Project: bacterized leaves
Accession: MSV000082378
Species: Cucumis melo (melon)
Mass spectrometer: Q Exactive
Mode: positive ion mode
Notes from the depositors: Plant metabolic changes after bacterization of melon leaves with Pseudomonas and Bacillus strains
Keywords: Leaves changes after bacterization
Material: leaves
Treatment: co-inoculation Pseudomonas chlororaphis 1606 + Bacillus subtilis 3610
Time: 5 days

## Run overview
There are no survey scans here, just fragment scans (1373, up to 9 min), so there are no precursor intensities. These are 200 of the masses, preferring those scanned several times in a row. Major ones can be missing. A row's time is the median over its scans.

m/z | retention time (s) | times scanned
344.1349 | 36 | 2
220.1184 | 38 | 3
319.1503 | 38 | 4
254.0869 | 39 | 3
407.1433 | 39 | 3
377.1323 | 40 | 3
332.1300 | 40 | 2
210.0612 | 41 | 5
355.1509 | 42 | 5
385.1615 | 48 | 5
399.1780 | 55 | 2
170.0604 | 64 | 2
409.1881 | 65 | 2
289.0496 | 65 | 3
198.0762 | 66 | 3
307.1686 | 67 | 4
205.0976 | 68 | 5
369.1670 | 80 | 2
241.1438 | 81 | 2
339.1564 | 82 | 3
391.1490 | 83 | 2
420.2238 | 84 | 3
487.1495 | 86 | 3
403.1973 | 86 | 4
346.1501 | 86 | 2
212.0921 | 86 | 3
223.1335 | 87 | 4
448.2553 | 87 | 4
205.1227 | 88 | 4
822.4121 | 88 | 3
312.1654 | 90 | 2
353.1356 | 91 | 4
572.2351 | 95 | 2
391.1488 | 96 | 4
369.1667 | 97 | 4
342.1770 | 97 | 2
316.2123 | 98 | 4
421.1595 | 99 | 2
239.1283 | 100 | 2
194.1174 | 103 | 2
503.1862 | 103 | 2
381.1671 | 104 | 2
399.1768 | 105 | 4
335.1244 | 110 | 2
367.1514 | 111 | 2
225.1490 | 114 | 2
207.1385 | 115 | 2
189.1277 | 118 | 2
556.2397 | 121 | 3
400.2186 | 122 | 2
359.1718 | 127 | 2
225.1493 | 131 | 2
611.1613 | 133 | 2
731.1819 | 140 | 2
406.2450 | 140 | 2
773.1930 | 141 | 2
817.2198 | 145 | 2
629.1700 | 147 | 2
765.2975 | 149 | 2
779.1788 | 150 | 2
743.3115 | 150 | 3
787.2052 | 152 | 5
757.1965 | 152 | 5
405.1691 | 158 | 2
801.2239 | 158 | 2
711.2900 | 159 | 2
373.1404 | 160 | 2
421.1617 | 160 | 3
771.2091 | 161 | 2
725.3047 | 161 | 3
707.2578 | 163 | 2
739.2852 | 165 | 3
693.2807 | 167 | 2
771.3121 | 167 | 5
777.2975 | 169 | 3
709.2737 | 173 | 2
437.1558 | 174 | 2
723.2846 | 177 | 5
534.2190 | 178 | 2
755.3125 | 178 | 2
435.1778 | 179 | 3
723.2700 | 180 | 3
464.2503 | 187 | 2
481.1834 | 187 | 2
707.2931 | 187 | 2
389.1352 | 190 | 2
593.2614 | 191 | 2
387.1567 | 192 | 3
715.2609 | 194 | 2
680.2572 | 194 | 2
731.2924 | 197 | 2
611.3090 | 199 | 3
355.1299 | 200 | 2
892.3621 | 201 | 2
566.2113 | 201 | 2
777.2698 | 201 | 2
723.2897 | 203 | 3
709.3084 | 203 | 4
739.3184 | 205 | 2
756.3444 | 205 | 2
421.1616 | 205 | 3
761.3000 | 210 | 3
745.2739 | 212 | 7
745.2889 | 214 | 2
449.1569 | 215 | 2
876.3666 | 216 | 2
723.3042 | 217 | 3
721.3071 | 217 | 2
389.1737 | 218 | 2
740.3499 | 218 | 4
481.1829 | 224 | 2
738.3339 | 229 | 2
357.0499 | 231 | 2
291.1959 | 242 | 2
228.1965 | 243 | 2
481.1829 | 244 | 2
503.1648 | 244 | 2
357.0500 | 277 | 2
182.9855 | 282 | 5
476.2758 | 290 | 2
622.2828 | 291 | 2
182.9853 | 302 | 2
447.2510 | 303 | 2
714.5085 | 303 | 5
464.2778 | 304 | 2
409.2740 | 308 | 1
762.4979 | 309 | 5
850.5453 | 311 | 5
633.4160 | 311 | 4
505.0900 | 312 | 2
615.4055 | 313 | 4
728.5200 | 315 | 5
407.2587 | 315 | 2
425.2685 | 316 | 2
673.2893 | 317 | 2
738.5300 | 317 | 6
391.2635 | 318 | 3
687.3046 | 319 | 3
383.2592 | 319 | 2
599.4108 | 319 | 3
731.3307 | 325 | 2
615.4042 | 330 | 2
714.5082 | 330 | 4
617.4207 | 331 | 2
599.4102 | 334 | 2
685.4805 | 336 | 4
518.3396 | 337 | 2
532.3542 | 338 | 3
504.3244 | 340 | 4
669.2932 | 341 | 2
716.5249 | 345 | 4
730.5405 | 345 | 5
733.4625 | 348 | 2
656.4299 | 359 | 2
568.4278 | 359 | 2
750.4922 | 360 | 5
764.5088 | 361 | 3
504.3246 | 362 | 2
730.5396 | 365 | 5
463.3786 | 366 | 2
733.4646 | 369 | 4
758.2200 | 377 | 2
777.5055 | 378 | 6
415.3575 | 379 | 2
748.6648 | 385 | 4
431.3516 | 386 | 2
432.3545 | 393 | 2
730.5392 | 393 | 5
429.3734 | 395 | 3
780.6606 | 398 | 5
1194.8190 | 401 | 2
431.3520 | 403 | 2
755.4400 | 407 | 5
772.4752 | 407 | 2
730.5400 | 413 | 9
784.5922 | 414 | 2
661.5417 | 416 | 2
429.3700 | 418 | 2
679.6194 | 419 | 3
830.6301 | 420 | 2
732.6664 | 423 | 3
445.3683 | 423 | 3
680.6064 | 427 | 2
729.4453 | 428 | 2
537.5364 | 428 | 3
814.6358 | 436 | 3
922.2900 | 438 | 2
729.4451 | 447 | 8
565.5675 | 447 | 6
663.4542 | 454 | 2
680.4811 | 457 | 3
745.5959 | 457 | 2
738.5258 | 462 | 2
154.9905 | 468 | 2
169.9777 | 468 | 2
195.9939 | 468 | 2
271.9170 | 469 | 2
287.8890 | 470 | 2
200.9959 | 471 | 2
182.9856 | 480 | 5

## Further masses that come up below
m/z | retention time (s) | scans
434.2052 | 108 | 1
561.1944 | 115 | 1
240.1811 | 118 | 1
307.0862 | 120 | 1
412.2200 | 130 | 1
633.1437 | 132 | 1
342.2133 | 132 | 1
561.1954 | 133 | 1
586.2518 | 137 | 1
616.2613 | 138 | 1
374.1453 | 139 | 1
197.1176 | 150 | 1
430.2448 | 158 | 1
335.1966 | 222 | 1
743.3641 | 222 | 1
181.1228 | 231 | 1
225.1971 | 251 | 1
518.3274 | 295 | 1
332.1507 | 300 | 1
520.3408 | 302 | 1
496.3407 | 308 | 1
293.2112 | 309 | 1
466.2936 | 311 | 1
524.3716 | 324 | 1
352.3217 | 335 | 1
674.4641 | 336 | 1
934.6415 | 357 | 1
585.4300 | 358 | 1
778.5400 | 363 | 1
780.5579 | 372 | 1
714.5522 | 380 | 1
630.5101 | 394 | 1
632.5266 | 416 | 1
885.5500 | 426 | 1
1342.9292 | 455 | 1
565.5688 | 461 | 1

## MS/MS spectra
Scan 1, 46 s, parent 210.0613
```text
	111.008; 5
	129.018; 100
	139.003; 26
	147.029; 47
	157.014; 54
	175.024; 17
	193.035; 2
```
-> [M+NH4]+ of Citric acid (C6H8O7); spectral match. O=C(O)CC(O)(CC(=O)O)C(=O)O. (Organic acids and derivatives / Carboxylic acids and derivatives).
Assigned peaks:
m/z 193.035 C6H9O7+ (NH3 lost)
m/z 175.024 C6H7O6+ (H2O + NH3 lost)
m/z 157.014 C6H5O5+ (2 H2O + NH3 lost)
m/z 147.029 C5H7O5+ (CH5NO2 lost)
m/z 129.018 C5H5O4+
m/z 111.008 C5H3O3+

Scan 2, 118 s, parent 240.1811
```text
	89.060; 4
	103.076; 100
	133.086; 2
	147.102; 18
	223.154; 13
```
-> Tetraglyme, COCCOCCOCCOCCOC; C10H22O5, [M+NH4]+. No standard was run. Confidence 0.97. Class: Organooxygen compounds.
Chance of each structure for C10H22O5 [M+NH4]+:
Tetraglyme, COCCOCCOCCOCCOC 0.97
something else 0.03
Assigned peaks:
m/z 223.154 C10H23O5+ (NH3 lost)
m/z 147.102 C7H15O3+ from *CCOCCOCCOC
m/z 103.076 C5H11O2+ from *CCOCCOC

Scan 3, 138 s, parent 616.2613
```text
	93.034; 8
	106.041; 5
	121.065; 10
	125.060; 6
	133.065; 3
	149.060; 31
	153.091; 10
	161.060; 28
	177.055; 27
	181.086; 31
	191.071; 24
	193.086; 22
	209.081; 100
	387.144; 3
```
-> [M+NH4]+ of C28H38O14; a weak lead is COc1cc(C=CCO)cc(OC)c1OC(CO)C(O)c1cc(OC)c(OC2OC(CO)C(O)C(O)C2O)c(OC)c1 or something close to it. Confidence 0.52. Class: Lignan glycosides.
Chance of each structure for C28H38O14 [M+NH4]+:
COc1cc(C=CCO)cc(OC)c1OC(CO)C(O)c1cc(OC)c(OC2OC(CO)C(O)C(O)C2O)c(OC)c1 0.11
COc1cc(C(O)C(COC2OC(CO)C(O)C(O)C2O)Oc2c(OC)cc(C=CCO)cc2OC)cc(OC)c1O 0.09
COc1cc(C(O)C(CO)Oc2c(OC)cc(C=CCOC3OC(CO)C(O)C(O)C3O)cc2OC)cc(OC)c1O 0.04
COc1cc(C(O)C(COC2C(O)OC(CO)C(O)C2O)Oc2c(OC)cc(C=CCO)cc2OC)cc(OC)c1O 0.03
something else 0.73
Assigned peaks:
m/z 209.081 C11H13O4+
m/z 193.086 C11H13O3+
m/z 191.071 C11H11O3+
m/z 181.086 C10H13O3+
m/z 177.055 C10H9O3+
m/z 161.060 C10H9O2+
m/z 153.091 C9H13O2+
m/z 149.060 C9H9O2+
m/z 125.060 C7H9O2+
m/z 121.065 C8H9O+
m/z 93.034 C6H5O+

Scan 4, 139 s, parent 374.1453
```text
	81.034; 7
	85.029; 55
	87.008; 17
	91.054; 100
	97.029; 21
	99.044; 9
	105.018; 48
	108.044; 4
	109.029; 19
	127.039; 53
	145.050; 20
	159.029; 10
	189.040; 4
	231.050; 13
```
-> [M+NH4]+ of C16H20O9; a weak lead is O=C(O)CC(=O)OCC1OC(OCc2ccccc2)C(O)C(O)C1O or something close to it. Confidence 0.56.
Assigned peaks:
m/z 231.050 C9H11O7+
m/z 159.029 C6H7O5+
m/z 145.050 C6H9O4+
m/z 127.039 C6H7O3+
m/z 109.029 C6H5O2+
m/z 105.018 C3H5O4+
m/z 99.044 C5H7O2+
m/z 97.029 C5H5O2+
m/z 91.054 C7H7+
m/z 87.008 C3H3O3+
m/z 85.029 C4H5O2+
m/z 81.034 C5H5O+

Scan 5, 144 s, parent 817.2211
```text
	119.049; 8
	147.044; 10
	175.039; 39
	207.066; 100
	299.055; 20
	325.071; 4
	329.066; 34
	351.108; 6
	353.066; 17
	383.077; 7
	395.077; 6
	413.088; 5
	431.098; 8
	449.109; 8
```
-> [M+H]+ of C38H40O20; a weak lead is 7-O-(6-sinapoylglucosyl)isoorientin, COc1cc(C=CC(=O)OCC2OC(Oc3cc4oc(-c5ccc(O)c(O)c5)cc(=O)c4c(O)c3C3OC(CO)C(O)C(O)C3O)C(O)C(O)C2O)cc(OC)c1O or something close to it. Confidence 0.53. Class: Flavonoids.
Chance of each structure for C38H40O20 [M+H]+:
7-O-(6-sinapoylglucosyl)isoorientin, COc1cc(C=CC(=O)OCC2OC(Oc3cc4oc(-c5ccc(O)c(O)c5)cc(=O)c4c(O)c3C3OC(CO)C(O)C(O)C3O)C(O)C(O)C2O)cc(OC)c1O 0.27
something else 0.73
Assigned peaks:
m/z 449.109 C21H21O11+
m/z 431.098 C21H19O10+
m/z 413.088 C21H17O9+
m/z 395.077 C21H15O8+
m/z 383.077 C20H15O8+
m/z 353.066 C19H13O7+
m/z 351.108 C17H19O8+
m/z 329.066 C17H13O7+
m/z 299.055 C16H11O6+
m/z 207.066 C11H11O4+
m/z 175.039 C10H7O3+
m/z 147.044 C9H7O2+
m/z 119.049 C8H7O+

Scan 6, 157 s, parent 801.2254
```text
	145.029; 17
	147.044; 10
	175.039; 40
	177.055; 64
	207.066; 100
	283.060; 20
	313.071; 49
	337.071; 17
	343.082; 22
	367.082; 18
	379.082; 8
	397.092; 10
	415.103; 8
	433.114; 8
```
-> [M+H]+ of C38H40O19; a weak lead is 6'''-O-Sinapoylsaponarin, COc1cc(C=CC(=O)OCC2OC(Oc3cc4oc(-c5ccc(O)cc5)cc(=O)c4c(O)c3C3OC(CO)C(O)C(O)C3O)C(O)C(O)C2O)cc(OC)c1O or something close to it. Confidence 0.52. Class: Flavonoids.
Chance of each structure for C38H40O19 [M+H]+:
6'''-O-Sinapoylsaponarin, COc1cc(C=CC(=O)OCC2OC(Oc3cc4oc(-c5ccc(O)cc5)cc(=O)c4c(O)c3C3OC(CO)C(O)C(O)C3O)C(O)C(O)C2O)cc(OC)c1O 0.15
2''-O-(6-sinapoylglucosyl)isovitexin, COc1cc(C=CC(=O)OCC2OC(OC3C(c4c(O)cc5oc(-c6ccc(O)cc6)cc(=O)c5c4O)OC(CO)C(O)C3O)C(O)C(O)C2O)cc(OC)c1O 0.09
something else 0.76
Assigned peaks:
m/z 433.114 C21H21O10+
m/z 415.103 C21H19O9+
m/z 397.092 C21H17O8+
m/z 379.082 C21H15O7+
m/z 367.082 C20H15O7+
m/z 343.082 C18H15O7+
m/z 337.071 C19H13O6+
m/z 313.071 C17H13O6+
m/z 283.060 C16H11O5+
m/z 207.066 C11H11O4+
m/z 177.055 C10H9O3+
m/z 175.039 C10H7O3+
m/z 147.044 C9H7O2+
m/z 145.029 C9H5O2+

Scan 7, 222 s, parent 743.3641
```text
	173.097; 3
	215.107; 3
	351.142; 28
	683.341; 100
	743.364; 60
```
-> [M+Na]+ of C38H56O13; a weak lead is Cucurbitacin B 2-O-beta-D-glucoside, CC(=O)OC(C)(C)C=CC(=O)C(C)(O)C1C(O)CC2(C)C3CC=C4C(CC(OC5OC(CO)C(O)C(O)C5O)C(=O)C4(C)C)C3(C)C(=O)CC12C or something close to it. Confidence 0.58. Class: Steroids and steroid derivatives.
Assigned peaks:
m/z 743.364 precursor
m/z 683.341 C36H52NaO11+ (C2H4O2 lost)
m/z 351.142 C16H24NaO7+

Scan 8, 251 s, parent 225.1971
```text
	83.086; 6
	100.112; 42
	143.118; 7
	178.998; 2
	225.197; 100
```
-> Dicyclohexylurea, O=C(NC1CCCCC1)NC1CCCCC1; C13H24N2O, [M+H]+. No standard was run. Confidence 0.98. Class: Organic carbonic acids and derivatives.
Chance of each structure for C13H24N2O [M+H]+:
Dicyclohexylurea, O=C(NC1CCCCC1)NC1CCCCC1 0.98
something else 0.02
Assigned peaks:
m/z 225.197 precursor
m/z 143.118 C7H15N2O+ from *NC(=O)NC1CCCCC1
m/z 100.112 C6H14N+ from *NC1CCCCC1
m/z 83.086 C6H11+ from *C1CCCCC1

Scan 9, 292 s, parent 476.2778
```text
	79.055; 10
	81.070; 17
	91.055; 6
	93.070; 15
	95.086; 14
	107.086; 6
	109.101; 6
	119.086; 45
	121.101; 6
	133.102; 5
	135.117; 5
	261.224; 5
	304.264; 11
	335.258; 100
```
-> Lipid: LPE 18:3 (C23H42NO7P, [M+H]+).
Assigned peaks:
m/z 335.258 C21H35O3+
m/z 304.264 C20H34NO+
m/z 135.117 C10H15+
m/z 133.102 C10H13+
m/z 121.101 C9H13+
m/z 119.086 C9H11+
m/z 109.101 C8H13+
m/z 107.086 C8H11+
m/z 95.086 C7H11+
m/z 93.070 C7H9+
m/z 91.055 C7H7+
m/z 81.070 C6H9+
m/z 79.055 C6H7+

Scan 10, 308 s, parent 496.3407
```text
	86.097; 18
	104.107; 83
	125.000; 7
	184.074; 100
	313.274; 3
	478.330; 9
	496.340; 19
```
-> lysophosphatidylcholine; LPC 16:0; C24H50NO7P; [M+H]+.
Assigned peaks:
m/z 496.340 precursor
m/z 478.330 C24H49NO6P+ (H2O lost)
m/z 184.074 C5H15NO4P+
m/z 125.000 C2H6O4P+
m/z 104.107 C5H14NO+
m/z 86.097 C5H12N+

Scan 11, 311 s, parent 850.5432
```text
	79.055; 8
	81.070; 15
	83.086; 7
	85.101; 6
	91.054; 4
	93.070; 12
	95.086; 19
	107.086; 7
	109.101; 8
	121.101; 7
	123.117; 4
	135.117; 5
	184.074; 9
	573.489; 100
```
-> Lipid: PI 34:3 (C43H77O13P, [M+NH4]+).
Assigned peaks:
m/z 573.489 C37H65O4+
m/z 135.117 C10H15+
m/z 121.101 C9H13+
m/z 109.101 C8H13+
m/z 107.086 C8H11+
m/z 95.086 C7H11+
m/z 93.070 C7H9+
m/z 91.054 C7H7+
m/z 85.101 C6H13+
m/z 83.086 C6H11+
m/z 81.070 C6H9+
m/z 79.055 C6H7+

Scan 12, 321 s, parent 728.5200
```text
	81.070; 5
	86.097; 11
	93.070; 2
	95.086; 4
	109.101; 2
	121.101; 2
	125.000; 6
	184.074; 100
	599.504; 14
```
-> [M+H]+ of PC 32:3, C40H74NO8P (rule-based lipid annotation). Sum composition; the individual chains are not resolved.
Assigned peaks:
m/z 599.504 C39H67O4+
m/z 184.074 C5H15NO4P+
m/z 125.000 C2H6O4P+
m/z 95.086 C7H11+
m/z 86.097 C5H12N+
m/z 81.070 C6H9+

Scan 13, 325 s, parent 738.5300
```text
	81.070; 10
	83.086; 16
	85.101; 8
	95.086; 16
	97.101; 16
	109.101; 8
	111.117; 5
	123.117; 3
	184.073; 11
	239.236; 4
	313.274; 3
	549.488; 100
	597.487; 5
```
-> Level 3: PG 32:1 | C38H73O10P | [M+NH4]+.
Assigned peaks:
m/z 597.487 C32H70O7P+
m/z 549.488 C35H65O4+
m/z 239.236 C16H31O+
m/z 111.117 C8H15+
m/z 109.101 C8H13+
m/z 97.101 C7H13+
m/z 95.086 C7H11+
m/z 85.101 C6H13+
m/z 83.086 C6H11+
m/z 81.070 C6H9+

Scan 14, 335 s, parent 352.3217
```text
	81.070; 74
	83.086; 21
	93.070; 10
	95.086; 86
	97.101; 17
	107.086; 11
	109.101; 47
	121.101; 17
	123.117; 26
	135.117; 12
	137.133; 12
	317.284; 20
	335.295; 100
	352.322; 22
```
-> Tentatively the lipid FA 22:3 (C22H38O2, [M+NH4]+). Confidence 0.55.
Assigned peaks:
m/z 352.322 precursor
m/z 335.295 C22H39O2+ (NH3 lost)
m/z 317.284 C22H37O+ (H2O + NH3 lost)
m/z 137.133 C10H17+
m/z 135.117 C10H15+
m/z 123.117 C9H15+
m/z 121.101 C9H13+
m/z 109.101 C8H13+
m/z 107.086 C8H11+
m/z 97.101 C7H13+
m/z 95.086 C7H11+
m/z 93.070 C7H9+
m/z 83.086 C6H11+
m/z 81.070 C6H9+

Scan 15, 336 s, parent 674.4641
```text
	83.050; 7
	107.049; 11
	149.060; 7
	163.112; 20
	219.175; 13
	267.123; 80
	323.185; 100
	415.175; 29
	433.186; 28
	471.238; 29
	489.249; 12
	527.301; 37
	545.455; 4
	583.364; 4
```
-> Likely CC(C)(C)c1cc(CCC(=O)OCC(CO)(CO)COC(=O)CCc2cc(C(C)(C)C)c(O)c(C(C)(C)C)c2)cc(C(C)(C)C)c1O (C39H60O8, [M+NH4]+). Confidence 0.77. Class: Benzene and substituted derivatives.
Chance of each structure for C39H60O8 [M+NH4]+:
CC(C)(C)c1cc(CCC(=O)OCC(CO)(CO)COC(=O)CCc2cc(C(C)(C)C)c(O)c(C(C)(C)C)c2)cc(C(C)(C)C)c1O 0.77
something else 0.23
Assigned peaks:
m/z 489.249 C27H37O8+
m/z 433.186 C23H29O8+
m/z 323.185 C18H27O5+
m/z 267.123 C14H19O5+
m/z 219.175 C15H23O+ from *Cc1cc(C(C)(C)C)c(O)c(C(C)(C)C)c1
m/z 163.112 C11H15O+
m/z 149.060 C9H9O2+
m/z 107.049 C7H7O+ hydroxybenzyl
m/z 83.050 C5H7O+

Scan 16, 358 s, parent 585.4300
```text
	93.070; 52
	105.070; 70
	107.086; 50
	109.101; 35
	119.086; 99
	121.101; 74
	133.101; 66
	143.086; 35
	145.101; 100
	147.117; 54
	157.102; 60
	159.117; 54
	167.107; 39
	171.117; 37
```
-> Formula C40H56O3, ion [M+H]+. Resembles Antheraxanthin (C(=CC=C(C)C=CC=C(C)C=CC12OC1(C)CC(O)CC2(C)C)C=C(C)C=CC=C(C)C=CC1=C(C)CC(O)CC1(C)C) but not peak for peak; possibly an isomer. Belongs to Lipids and lipid-like molecules > Prenol lipids.
Assigned peaks:
m/z 171.117 C13H15+
m/z 159.117 C12H15+
m/z 157.102 C12H13+
m/z 147.117 C11H15+
m/z 145.101 C11H13+
m/z 143.086 C11H11+
m/z 133.101 C10H13+
m/z 121.101 C9H13+
m/z 119.086 C9H11+
m/z 109.101 C8H13+
m/z 107.086 C8H11+
m/z 105.070 C8H9+
m/z 93.070 C7H9+

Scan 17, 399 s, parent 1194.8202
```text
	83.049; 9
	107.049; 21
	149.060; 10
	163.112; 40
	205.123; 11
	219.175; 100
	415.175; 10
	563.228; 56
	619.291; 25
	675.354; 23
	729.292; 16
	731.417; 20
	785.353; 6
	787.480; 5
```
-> Likely Antioxidant 1010, CC(C)(C)c1cc(CCC(=O)OCC(COC(=O)CCc2cc(C(C)(C)C)c(O)c(C(C)(C)C)c2)(COC(=O)CCc2cc(C(C)(C)C)c(O)c(C(C)(C)C)c2)COC(=O)CCc2cc(C(C)(C)C)c(O)c(C(C)(C)C)c2)cc(C(C)(C)C)c1O (C73H108O12, [M+NH4]+). Confidence 0.85.
Chance of each structure for C73H108O12 [M+NH4]+:
Antioxidant 1010, CC(C)(C)c1cc(CCC(=O)OCC(COC(=O)CCc2cc(C(C)(C)C)c(O)c(C(C)(C)C)c2)(COC(=O)CCc2cc(C(C)(C)C)c(O)c(C(C)(C)C)c2)COC(=O)CCc2cc(C(C)(C)C)c(O)c(C(C)(C)C)c2)cc(C(C)(C)C)c1O 0.85
something else 0.15
Assigned peaks:
m/z 787.480 C48H67O9+
m/z 785.353 C45H53O12+
m/z 731.417 C44H59O9+
m/z 729.292 C41H45O12+
m/z 675.354 C40H51O9+
m/z 415.175 C23H27O7+
m/z 219.175 C15H23O+ from *Cc1cc(C(C)(C)C)c(O)c(C(C)(C)C)c1
m/z 205.123 C13H17O2+
m/z 163.112 C11H15O+
m/z 149.060 C9H9O2+
m/z 107.049 C7H7O+ hydroxybenzyl
m/z 83.049 C5H7O+

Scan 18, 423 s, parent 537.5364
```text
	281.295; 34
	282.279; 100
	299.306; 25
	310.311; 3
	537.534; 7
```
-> [M+H]+ of C34H68N2O2; probably N-[2-(hexadecanoylamino)ethyl]hexadecanamide, CCCCCCCCCCCCCCCC(=O)NCCNC(=O)CCCCCCCCCCCCCCC or a near isomer. Confidence 0.73. Class: Fatty Acyls.
Assigned peaks:
m/z 537.534 precursor
m/z 299.306 C18H39N2O+
m/z 282.279 C18H36NO+
m/z 281.295 C18H37N2+

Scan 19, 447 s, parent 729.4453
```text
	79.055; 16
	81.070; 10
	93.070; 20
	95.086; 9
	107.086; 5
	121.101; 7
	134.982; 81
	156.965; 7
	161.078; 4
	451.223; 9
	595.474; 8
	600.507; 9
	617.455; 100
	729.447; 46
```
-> [M+Na]+ of C40H67O8P; probably CCC=CCC=CCC=CCCCCCCCC(=O)OCC(COP(=O)(O)OC)OC(=O)CCCCCCCC=CCC=CCC=CCC or a near isomer. Confidence 0.90. Class: Glycerophospholipids. A better scan would help confirm this.
Chance of each structure for C40H67O8P [M+Na]+:
CCC=CCC=CCC=CCCCCCCCC(=O)OCC(COP(=O)(O)OC)OC(=O)CCCCCCCC=CCC=CCC=CCC 0.42
CCC=CCC=CCC=CCC=CCCCCCCC(=O)OC(COC(=O)CCCCCCCC=CCC=CCCC)COP(=O)(O)OC 0.06
something else 0.52
Assigned peaks:
m/z 729.447 precursor
m/z 595.474 C39H63O4+
m/z 451.223 C22H37NaO6P+
m/z 134.982 CH5NaO4P+
m/z 121.101 C9H13+
m/z 107.086 C8H11+
m/z 95.086 C7H11+
m/z 93.070 C7H9+
m/z 81.070 C6H9+
m/z 79.055 C6H7+

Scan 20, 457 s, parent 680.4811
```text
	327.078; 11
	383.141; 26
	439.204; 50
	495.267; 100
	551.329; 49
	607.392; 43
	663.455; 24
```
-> Likely Tris(2,4-di-tert-butylphenyl)phosphate, CC(C)(C)c1ccc(OP(=O)(Oc2ccc(C(C)(C)C)cc2C(C)(C)C)Oc2ccc(C(C)(C)C)cc2C(C)(C)C)c(C(C)(C)C)c1 (C42H63O4P, [M+NH4]+). Confidence 0.84. Class: Organic phosphoric acids and derivatives.
Chance of each structure for C42H63O4P [M+NH4]+:
Tris(2,4-di-tert-butylphenyl)phosphate, CC(C)(C)c1ccc(OP(=O)(Oc2ccc(C(C)(C)C)cc2C(C)(C)C)Oc2ccc(C(C)(C)C)cc2C(C)(C)C)c(C(C)(C)C)c1 0.84
something else 0.16
Assigned peaks:
m/z 663.455 C42H64O4P+ (NH3 lost)
m/z 607.392 C38H56O4P+ (C4H11N lost)
m/z 551.329 C34H48O4P+
m/z 495.267 C30H40O4P+
m/z 439.204 C26H32O4P+
m/z 383.141 C22H24O4P+
m/z 327.078 C18H16O4P+

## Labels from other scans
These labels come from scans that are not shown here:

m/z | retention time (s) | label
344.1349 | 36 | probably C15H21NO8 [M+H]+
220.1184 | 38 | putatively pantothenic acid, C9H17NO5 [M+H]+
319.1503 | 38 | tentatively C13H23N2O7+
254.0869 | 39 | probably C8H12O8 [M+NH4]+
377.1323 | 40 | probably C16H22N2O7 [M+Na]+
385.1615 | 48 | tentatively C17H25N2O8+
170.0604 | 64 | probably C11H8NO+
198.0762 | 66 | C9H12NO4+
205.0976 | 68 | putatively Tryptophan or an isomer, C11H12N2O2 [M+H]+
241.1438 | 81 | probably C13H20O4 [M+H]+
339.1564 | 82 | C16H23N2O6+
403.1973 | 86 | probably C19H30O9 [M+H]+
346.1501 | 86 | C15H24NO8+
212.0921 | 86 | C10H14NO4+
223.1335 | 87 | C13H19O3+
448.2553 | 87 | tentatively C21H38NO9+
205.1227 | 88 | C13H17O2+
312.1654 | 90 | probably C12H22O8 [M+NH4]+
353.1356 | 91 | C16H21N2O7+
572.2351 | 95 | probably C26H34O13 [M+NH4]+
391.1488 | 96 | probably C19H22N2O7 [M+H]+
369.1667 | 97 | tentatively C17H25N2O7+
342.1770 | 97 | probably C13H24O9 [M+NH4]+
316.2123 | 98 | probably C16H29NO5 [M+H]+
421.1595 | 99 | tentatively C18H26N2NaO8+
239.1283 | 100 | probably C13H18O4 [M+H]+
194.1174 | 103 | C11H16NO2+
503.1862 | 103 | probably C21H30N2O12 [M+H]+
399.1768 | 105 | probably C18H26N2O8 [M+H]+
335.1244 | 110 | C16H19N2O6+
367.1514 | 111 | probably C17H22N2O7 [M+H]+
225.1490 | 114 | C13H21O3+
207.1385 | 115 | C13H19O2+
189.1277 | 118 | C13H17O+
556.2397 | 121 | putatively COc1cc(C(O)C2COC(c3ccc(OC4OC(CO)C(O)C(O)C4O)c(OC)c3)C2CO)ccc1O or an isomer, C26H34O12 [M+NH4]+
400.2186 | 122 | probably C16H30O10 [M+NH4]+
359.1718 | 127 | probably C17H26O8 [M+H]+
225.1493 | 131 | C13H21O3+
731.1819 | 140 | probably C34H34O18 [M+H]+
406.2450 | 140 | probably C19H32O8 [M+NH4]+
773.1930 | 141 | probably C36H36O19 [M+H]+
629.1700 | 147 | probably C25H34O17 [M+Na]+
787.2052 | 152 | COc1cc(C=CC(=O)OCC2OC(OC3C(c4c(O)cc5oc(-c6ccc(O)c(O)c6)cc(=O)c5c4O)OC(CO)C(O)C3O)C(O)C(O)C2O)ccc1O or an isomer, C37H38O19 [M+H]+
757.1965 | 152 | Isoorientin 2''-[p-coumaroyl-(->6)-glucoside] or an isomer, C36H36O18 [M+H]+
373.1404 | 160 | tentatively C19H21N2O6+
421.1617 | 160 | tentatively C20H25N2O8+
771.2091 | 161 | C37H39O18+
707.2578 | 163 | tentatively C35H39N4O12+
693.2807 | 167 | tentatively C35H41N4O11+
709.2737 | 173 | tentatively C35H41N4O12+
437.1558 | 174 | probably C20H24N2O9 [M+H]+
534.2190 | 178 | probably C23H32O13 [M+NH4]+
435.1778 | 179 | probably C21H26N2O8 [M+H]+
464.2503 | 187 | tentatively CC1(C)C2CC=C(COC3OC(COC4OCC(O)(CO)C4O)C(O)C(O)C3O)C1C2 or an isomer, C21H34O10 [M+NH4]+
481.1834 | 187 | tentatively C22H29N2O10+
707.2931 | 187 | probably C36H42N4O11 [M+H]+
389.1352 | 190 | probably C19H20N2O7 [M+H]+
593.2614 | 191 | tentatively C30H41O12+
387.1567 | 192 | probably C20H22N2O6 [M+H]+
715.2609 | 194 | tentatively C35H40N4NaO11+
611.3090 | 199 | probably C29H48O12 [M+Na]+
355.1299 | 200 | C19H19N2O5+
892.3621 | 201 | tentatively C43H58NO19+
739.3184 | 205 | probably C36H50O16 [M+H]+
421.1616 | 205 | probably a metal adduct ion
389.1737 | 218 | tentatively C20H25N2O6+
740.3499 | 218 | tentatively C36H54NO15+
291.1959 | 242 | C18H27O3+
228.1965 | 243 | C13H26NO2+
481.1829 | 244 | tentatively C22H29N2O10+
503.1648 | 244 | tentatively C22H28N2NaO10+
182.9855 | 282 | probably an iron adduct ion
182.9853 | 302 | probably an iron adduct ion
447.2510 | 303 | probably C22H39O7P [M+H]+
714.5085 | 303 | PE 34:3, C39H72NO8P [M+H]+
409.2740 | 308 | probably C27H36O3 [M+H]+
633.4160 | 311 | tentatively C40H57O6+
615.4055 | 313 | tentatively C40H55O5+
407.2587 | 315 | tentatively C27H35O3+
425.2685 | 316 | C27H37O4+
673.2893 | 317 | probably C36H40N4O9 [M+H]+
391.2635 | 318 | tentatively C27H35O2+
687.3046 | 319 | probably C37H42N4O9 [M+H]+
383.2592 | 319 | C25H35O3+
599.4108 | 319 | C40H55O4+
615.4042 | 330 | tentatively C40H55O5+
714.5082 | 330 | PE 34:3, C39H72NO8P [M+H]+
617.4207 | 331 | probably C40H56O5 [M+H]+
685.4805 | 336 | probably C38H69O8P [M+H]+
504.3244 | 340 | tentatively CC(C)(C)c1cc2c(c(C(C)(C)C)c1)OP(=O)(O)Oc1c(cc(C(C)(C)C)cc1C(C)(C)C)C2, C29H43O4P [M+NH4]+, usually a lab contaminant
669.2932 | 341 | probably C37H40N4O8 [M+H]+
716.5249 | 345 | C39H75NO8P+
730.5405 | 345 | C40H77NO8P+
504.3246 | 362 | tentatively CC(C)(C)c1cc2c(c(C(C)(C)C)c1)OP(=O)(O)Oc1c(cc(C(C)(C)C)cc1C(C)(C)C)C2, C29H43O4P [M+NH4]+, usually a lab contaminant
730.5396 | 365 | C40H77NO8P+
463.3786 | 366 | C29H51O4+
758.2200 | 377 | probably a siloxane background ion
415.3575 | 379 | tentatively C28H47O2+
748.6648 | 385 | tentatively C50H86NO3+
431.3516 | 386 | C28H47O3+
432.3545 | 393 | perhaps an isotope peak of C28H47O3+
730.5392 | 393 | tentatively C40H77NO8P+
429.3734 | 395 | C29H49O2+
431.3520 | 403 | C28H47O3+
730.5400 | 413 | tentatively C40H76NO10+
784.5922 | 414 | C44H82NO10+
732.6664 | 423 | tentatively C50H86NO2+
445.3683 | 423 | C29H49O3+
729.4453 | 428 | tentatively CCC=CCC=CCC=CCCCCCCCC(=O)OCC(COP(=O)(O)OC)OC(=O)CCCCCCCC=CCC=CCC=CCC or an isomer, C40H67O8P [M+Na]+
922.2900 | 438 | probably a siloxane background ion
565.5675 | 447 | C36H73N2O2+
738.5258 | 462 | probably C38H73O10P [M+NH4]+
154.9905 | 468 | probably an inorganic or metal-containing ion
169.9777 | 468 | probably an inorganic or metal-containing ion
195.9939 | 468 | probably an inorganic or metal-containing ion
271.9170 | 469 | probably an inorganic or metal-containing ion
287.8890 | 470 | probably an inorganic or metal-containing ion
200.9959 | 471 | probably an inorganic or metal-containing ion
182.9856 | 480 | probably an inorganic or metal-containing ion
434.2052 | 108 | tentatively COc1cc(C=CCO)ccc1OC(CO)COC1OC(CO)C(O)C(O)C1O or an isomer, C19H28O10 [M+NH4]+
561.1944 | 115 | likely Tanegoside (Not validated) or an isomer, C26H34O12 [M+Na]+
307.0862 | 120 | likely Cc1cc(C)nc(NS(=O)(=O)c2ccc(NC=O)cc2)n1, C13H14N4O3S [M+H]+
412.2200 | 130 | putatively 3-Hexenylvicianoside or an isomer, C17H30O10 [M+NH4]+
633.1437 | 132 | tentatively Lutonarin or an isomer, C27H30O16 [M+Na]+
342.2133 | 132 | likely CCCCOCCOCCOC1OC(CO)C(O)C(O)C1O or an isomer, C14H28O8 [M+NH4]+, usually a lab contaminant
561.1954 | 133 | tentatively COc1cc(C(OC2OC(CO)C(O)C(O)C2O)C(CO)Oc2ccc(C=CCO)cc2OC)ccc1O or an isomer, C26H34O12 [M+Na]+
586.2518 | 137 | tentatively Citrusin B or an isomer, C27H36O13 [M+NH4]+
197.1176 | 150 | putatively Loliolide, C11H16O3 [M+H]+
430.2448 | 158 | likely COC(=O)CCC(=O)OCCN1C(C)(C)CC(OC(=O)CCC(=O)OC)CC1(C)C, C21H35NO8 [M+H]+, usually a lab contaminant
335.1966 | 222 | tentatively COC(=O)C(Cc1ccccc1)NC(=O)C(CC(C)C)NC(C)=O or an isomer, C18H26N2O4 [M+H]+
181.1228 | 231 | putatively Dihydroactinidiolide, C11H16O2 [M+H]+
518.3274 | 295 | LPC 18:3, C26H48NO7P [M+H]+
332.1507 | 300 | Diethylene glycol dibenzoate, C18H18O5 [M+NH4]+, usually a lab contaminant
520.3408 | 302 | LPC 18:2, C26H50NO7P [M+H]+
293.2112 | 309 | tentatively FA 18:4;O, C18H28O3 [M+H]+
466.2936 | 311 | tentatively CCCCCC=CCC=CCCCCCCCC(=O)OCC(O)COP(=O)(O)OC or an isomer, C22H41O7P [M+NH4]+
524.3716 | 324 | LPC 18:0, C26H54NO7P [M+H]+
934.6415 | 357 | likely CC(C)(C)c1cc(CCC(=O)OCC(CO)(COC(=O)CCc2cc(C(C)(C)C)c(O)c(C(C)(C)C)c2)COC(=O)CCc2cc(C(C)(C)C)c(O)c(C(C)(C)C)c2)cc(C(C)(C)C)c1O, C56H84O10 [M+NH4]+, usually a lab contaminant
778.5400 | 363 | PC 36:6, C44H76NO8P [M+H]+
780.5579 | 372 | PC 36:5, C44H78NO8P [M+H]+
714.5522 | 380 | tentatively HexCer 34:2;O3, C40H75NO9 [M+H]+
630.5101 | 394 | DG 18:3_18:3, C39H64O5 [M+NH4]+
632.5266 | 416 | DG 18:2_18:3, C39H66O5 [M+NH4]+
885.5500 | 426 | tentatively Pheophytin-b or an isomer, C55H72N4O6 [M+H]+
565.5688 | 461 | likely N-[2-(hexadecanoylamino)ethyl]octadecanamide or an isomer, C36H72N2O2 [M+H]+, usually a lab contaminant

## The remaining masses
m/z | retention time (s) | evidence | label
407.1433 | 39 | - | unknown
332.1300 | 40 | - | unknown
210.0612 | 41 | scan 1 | putatively Citric acid, C6H8O7 [M+NH4]+
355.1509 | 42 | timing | probably [M+H]+ of the molecule that gives 377.1323 (C16H22N2O7)
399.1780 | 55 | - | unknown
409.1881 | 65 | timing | probably [2M+H]+ of the molecule that gives 205.0976 (putatively Tryptophan or an isomer)
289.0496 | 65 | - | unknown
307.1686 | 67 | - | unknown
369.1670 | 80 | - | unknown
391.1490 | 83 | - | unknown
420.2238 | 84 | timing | probably [M+NH4]+ of the molecule that gives 403.1973 (C19H30O9)
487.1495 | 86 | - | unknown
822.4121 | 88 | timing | probably [2M+NH4]+ of the molecule that gives 403.1973 (C19H30O9)
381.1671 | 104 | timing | probably [M+H-H2O]+ of the molecule that gives 399.1768 (C18H26N2O8)
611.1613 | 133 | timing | probably [M+H]+ of the molecule that gives 633.1437 (tentatively Lutonarin or an isomer)
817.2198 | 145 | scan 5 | tentatively 7-O-(6-sinapoylglucosyl)isoorientin or an isomer, C38H40O20 [M+H]+
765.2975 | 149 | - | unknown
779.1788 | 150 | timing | probably [M+Na]+ of the molecule that gives 757.1965 (C36H36O18)
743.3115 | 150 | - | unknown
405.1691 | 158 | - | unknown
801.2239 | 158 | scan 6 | tentatively 6'''-O-Sinapoylsaponarin or an isomer, C38H40O19 [M+H]+
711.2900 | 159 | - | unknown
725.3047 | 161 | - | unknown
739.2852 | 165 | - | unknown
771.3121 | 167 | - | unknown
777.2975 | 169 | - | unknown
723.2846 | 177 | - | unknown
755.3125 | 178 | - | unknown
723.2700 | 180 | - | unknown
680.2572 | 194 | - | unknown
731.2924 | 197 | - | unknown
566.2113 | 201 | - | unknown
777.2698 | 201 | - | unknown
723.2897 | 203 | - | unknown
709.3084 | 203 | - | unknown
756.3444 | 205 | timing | probably [M+NH4]+ of the molecule that gives 739.3184 (C36H50O16)
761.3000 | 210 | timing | probably [M+Na]+ of the molecule that gives 739.3184 (C36H50O16)
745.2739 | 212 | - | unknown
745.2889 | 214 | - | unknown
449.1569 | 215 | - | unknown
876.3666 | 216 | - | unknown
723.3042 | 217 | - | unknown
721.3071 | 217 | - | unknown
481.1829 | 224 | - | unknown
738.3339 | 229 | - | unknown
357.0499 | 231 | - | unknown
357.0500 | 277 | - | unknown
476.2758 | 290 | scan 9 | LPE 18:3, C23H42NO7P [M+H]+
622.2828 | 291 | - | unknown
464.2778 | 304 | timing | probably [M+NH4]+ of the molecule that gives 447.2510 (C22H39O7P)
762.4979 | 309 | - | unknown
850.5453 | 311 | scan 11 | PI 34:3, C43H77O13P [M+NH4]+
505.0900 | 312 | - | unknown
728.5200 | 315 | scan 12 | PC 32:3, C40H74NO8P [M+H]+
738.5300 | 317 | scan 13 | PG 32:1 or its isomer BMP, C38H73O10P [M+NH4]+
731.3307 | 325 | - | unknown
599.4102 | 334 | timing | probably [M+H-H2O]+ of the molecule that gives 617.4207 (C40H56O5)
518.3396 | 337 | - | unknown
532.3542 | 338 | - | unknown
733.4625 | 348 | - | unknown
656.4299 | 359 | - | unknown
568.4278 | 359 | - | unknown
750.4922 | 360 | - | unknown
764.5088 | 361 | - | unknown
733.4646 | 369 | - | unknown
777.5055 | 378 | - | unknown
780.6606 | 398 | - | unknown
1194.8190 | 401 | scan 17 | likely Antioxidant 1010, C73H108O12 [M+NH4]+, usually a lab contaminant
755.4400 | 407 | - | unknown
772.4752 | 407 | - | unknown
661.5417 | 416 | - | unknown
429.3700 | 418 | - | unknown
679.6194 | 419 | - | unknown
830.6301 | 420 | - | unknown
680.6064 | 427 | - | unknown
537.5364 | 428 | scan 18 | likely N-[2-(hexadecanoylamino)ethyl]hexadecanamide or an isomer, C34H68N2O2 [M+H]+, usually a lab contaminant
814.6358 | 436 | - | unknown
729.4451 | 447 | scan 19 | likely CCC=CCC=CCC=CCCCCCCCC(=O)OCC(COP(=O)(O)OC)OC(=O)CCCCCCCC=CCC=CCC=CCC or an isomer, C40H67O8P [M+Na]+
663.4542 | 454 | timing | probably [M+H]+ of the molecule that gives 680.4811 (likely Tris(2,4-di-tert-butylphenyl)phosphate), usually a lab contaminant
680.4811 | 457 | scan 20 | likely Tris(2,4-di-tert-butylphenyl)phosphate, C42H63O4P [M+NH4]+, usually a lab contaminant
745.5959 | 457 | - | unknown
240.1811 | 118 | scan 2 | Tetraglyme, C10H22O5 [M+NH4]+, usually a lab contaminant
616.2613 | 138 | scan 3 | tentatively COc1cc(C=CCO)cc(OC)c1OC(CO)C(O)c1cc(OC)c(OC2OC(CO)C(O)C(O)C2O)c(OC)c1 or an isomer, C28H38O14 [M+NH4]+
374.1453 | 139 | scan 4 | tentatively O=C(O)CC(=O)OCC1OC(OCc2ccccc2)C(O)C(O)C1O or an isomer, C16H20O9 [M+NH4]+
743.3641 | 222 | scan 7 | tentatively Cucurbitacin B 2-O-beta-D-glucoside or an isomer, C38H56O13 [M+Na]+
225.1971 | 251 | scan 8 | Dicyclohexylurea, C13H24N2O [M+H]+, usually a lab contaminant
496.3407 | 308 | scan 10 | LPC 16:0, C24H50NO7P [M+H]+
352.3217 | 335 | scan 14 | tentatively FA 22:3, C22H38O2 [M+NH4]+
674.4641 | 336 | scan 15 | likely CC(C)(C)c1cc(CCC(=O)OCC(CO)(CO)COC(=O)CCc2cc(C(C)(C)C)c(O)c(C(C)(C)C)c2)cc(C(C)(C)C)c1O, C39H60O8 [M+NH4]+, usually a lab contaminant
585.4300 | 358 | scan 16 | tentatively Antheraxanthin or an isomer, C40H56O3 [M+H]+
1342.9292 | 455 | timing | probably [2M+NH4]+ of the molecule that gives 680.4811 (likely Tris(2,4-di-tert-butylphenyl)phosphate), usually a lab contaminant

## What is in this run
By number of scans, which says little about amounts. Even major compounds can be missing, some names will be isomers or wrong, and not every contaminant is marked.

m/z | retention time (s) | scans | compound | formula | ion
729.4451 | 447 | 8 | likely CCC=CCC=CCC=CCCCCCCCC(=O)OCC(COP(=O)(O)OC)OC(=O)CCCCCCCC=CCC=CCC=CCC or an isomer | C40H67O8P | [M+Na]+
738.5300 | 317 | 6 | PG 32:1 or its isomer BMP | C38H73O10P | [M+NH4]+
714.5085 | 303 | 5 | PE 34:3 | C39H72NO8P | [M+H]+
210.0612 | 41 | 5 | putatively Citric acid | C6H8O7 | [M+NH4]+
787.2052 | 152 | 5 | COc1cc(C=CC(=O)OCC2OC(OC3C(c4c(O)cc5oc(-c6ccc(O)c(O)c6)cc(=O)c5c4O)OC(CO)C(O)C3O)C(O)C(O)C2O)ccc1O or an isomer | C37H38O19 | [M+H]+
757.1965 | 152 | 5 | Isoorientin 2''-[p-coumaroyl-(->6)-glucoside] or an isomer | C36H36O18 | [M+H]+
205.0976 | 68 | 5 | putatively Tryptophan or an isomer | C11H12N2O2 | [M+H]+
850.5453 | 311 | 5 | PI 34:3 | C43H77O13P | [M+NH4]+
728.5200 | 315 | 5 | PC 32:3 | C40H74NO8P | [M+H]+
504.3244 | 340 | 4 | tentatively CC(C)(C)c1cc2c(c(C(C)(C)C)c1)OP(=O)(O)Oc1c(cc(C(C)(C)C)cc1C(C)(C)C)C2, usually a lab contaminant | C29H43O4P | [M+NH4]+
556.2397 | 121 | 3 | putatively COc1cc(C(O)C2COC(c3ccc(OC4OC(CO)C(O)C(O)C4O)c(OC)c3)C2CO)ccc1O or an isomer | C26H34O12 | [M+NH4]+
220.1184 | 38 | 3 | putatively pantothenic acid | C9H17NO5 | [M+H]+
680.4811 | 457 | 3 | likely Tris(2,4-di-tert-butylphenyl)phosphate, usually a lab contaminant | C42H63O4P | [M+NH4]+
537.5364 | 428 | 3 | likely N-[2-(hexadecanoylamino)ethyl]hexadecanamide or an isomer, usually a lab contaminant | C34H68N2O2 | [M+H]+
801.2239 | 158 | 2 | tentatively 6'''-O-Sinapoylsaponarin or an isomer | C38H40O19 | [M+H]+
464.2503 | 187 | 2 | tentatively CC1(C)C2CC=C(COC3OC(COC4OCC(O)(CO)C4O)C(O)C(O)C3O)C1C2 or an isomer | C21H34O10 | [M+NH4]+
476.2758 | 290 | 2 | LPE 18:3 | C23H42NO7P | [M+H]+
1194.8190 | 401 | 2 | likely Antioxidant 1010, usually a lab contaminant | C73H108O12 | [M+NH4]+
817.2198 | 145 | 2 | tentatively 7-O-(6-sinapoylglucosyl)isoorientin or an isomer | C38H40O20 | [M+H]+
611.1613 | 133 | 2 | tentatively Lutonarin or an isomer | C27H30O16 | probably [M+H]+
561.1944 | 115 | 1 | likely Tanegoside (Not validated) or an isomer | C26H34O12 | [M+Na]+
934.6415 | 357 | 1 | likely CC(C)(C)c1cc(CCC(=O)OCC(CO)(COC(=O)CCc2cc(C(C)(C)C)c(O)c(C(C)(C)C)c2)COC(=O)CCc2cc(C(C)(C)C)c(O)c(C(C)(C)C)c2)cc(C(C)(C)C)c1O, usually a lab contaminant | C56H84O10 | [M+NH4]+
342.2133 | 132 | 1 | likely CCCCOCCOCCOC1OC(CO)C(O)C(O)C1O or an isomer, usually a lab contaminant | C14H28O8 | [M+NH4]+
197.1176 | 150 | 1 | putatively Loliolide | C11H16O3 | [M+H]+
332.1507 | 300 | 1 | Diethylene glycol dibenzoate, usually a lab contaminant | C18H18O5 | [M+NH4]+
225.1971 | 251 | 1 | Dicyclohexylurea, usually a lab contaminant | C13H24N2O | [M+H]+
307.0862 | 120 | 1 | likely Cc1cc(C)nc(NS(=O)(=O)c2ccc(NC=O)cc2)n1 | C13H14N4O3S | [M+H]+
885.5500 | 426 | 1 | tentatively Pheophytin-b or an isomer | C55H72N4O6 | [M+H]+
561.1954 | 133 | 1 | tentatively COc1cc(C(OC2OC(CO)C(O)C(O)C2O)C(CO)Oc2ccc(C=CCO)cc2OC)ccc1O or an isomer | C26H34O12 | [M+Na]+
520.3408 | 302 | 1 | LPC 18:2 | C26H50NO7P | [M+H]+
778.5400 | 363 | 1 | PC 36:6 | C44H76NO8P | [M+H]+
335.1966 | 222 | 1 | tentatively COC(=O)C(Cc1ccccc1)NC(=O)C(CC(C)C)NC(C)=O or an isomer | C18H26N2O4 | [M+H]+
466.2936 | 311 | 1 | tentatively CCCCCC=CCC=CCCCCCCCC(=O)OCC(O)COP(=O)(O)OC or an isomer | C22H41O7P | [M+NH4]+
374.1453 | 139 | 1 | tentatively O=C(O)CC(=O)OCC1OC(OCc2ccccc2)C(O)C(O)C1O or an isomer | C16H20O9 | [M+NH4]+
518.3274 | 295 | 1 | LPC 18:3 | C26H48NO7P | [M+H]+
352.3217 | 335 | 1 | tentatively FA 22:3 | C22H38O2 | [M+NH4]+
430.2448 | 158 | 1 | likely COC(=O)CCC(=O)OCCN1C(C)(C)CC(OC(=O)CCC(=O)OC)CC1(C)C, usually a lab contaminant | C21H35NO8 | [M+H]+
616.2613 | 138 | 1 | tentatively COc1cc(C=CCO)cc(OC)c1OC(CO)C(O)c1cc(OC)c(OC2OC(CO)C(O)C(O)C2O)c(OC)c1 or an isomer | C28H38O14 | [M+NH4]+
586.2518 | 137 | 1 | tentatively Citrusin B or an isomer | C27H36O13 | [M+NH4]+
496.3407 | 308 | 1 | LPC 16:0 | C24H50NO7P | [M+H]+
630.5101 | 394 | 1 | DG 18:3_18:3 | C39H64O5 | [M+NH4]+
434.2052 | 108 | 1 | tentatively COc1cc(C=CCO)ccc1OC(CO)COC1OC(CO)C(O)C(O)C1O or an isomer | C19H28O10 | [M+NH4]+
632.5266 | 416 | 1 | DG 18:2_18:3 | C39H66O5 | [M+NH4]+
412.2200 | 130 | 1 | putatively 3-Hexenylvicianoside or an isomer | C17H30O10 | [M+NH4]+
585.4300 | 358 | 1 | tentatively Antheraxanthin or an isomer | C40H56O3 | [M+H]+
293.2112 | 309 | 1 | tentatively FA 18:4;O | C18H28O3 | [M+H]+
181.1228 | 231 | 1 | putatively Dihydroactinidiolide | C11H16O2 | [M+H]+
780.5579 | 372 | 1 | PC 36:5 | C44H78NO8P | [M+H]+
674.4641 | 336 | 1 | likely CC(C)(C)c1cc(CCC(=O)OCC(CO)(CO)COC(=O)CCc2cc(C(C)(C)C)c(O)c(C(C)(C)C)c2)cc(C(C)(C)C)c1O, usually a lab contaminant | C39H60O8 | [M+NH4]+
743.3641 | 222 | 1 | tentatively Cucurbitacin B 2-O-beta-D-glucoside or an isomer | C38H56O13 | [M+Na]+
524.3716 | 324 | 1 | LPC 18:0 | C26H54NO7P | [M+H]+
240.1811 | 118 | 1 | Tetraglyme, usually a lab contaminant | C10H22O5 | [M+NH4]+
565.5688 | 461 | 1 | likely N-[2-(hexadecanoylamino)ethyl]octadecanamide or an isomer, usually a lab contaminant | C36H72N2O2 | [M+H]+
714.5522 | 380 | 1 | tentatively HexCer 34:2;O3 | C40H75NO9 | [M+H]+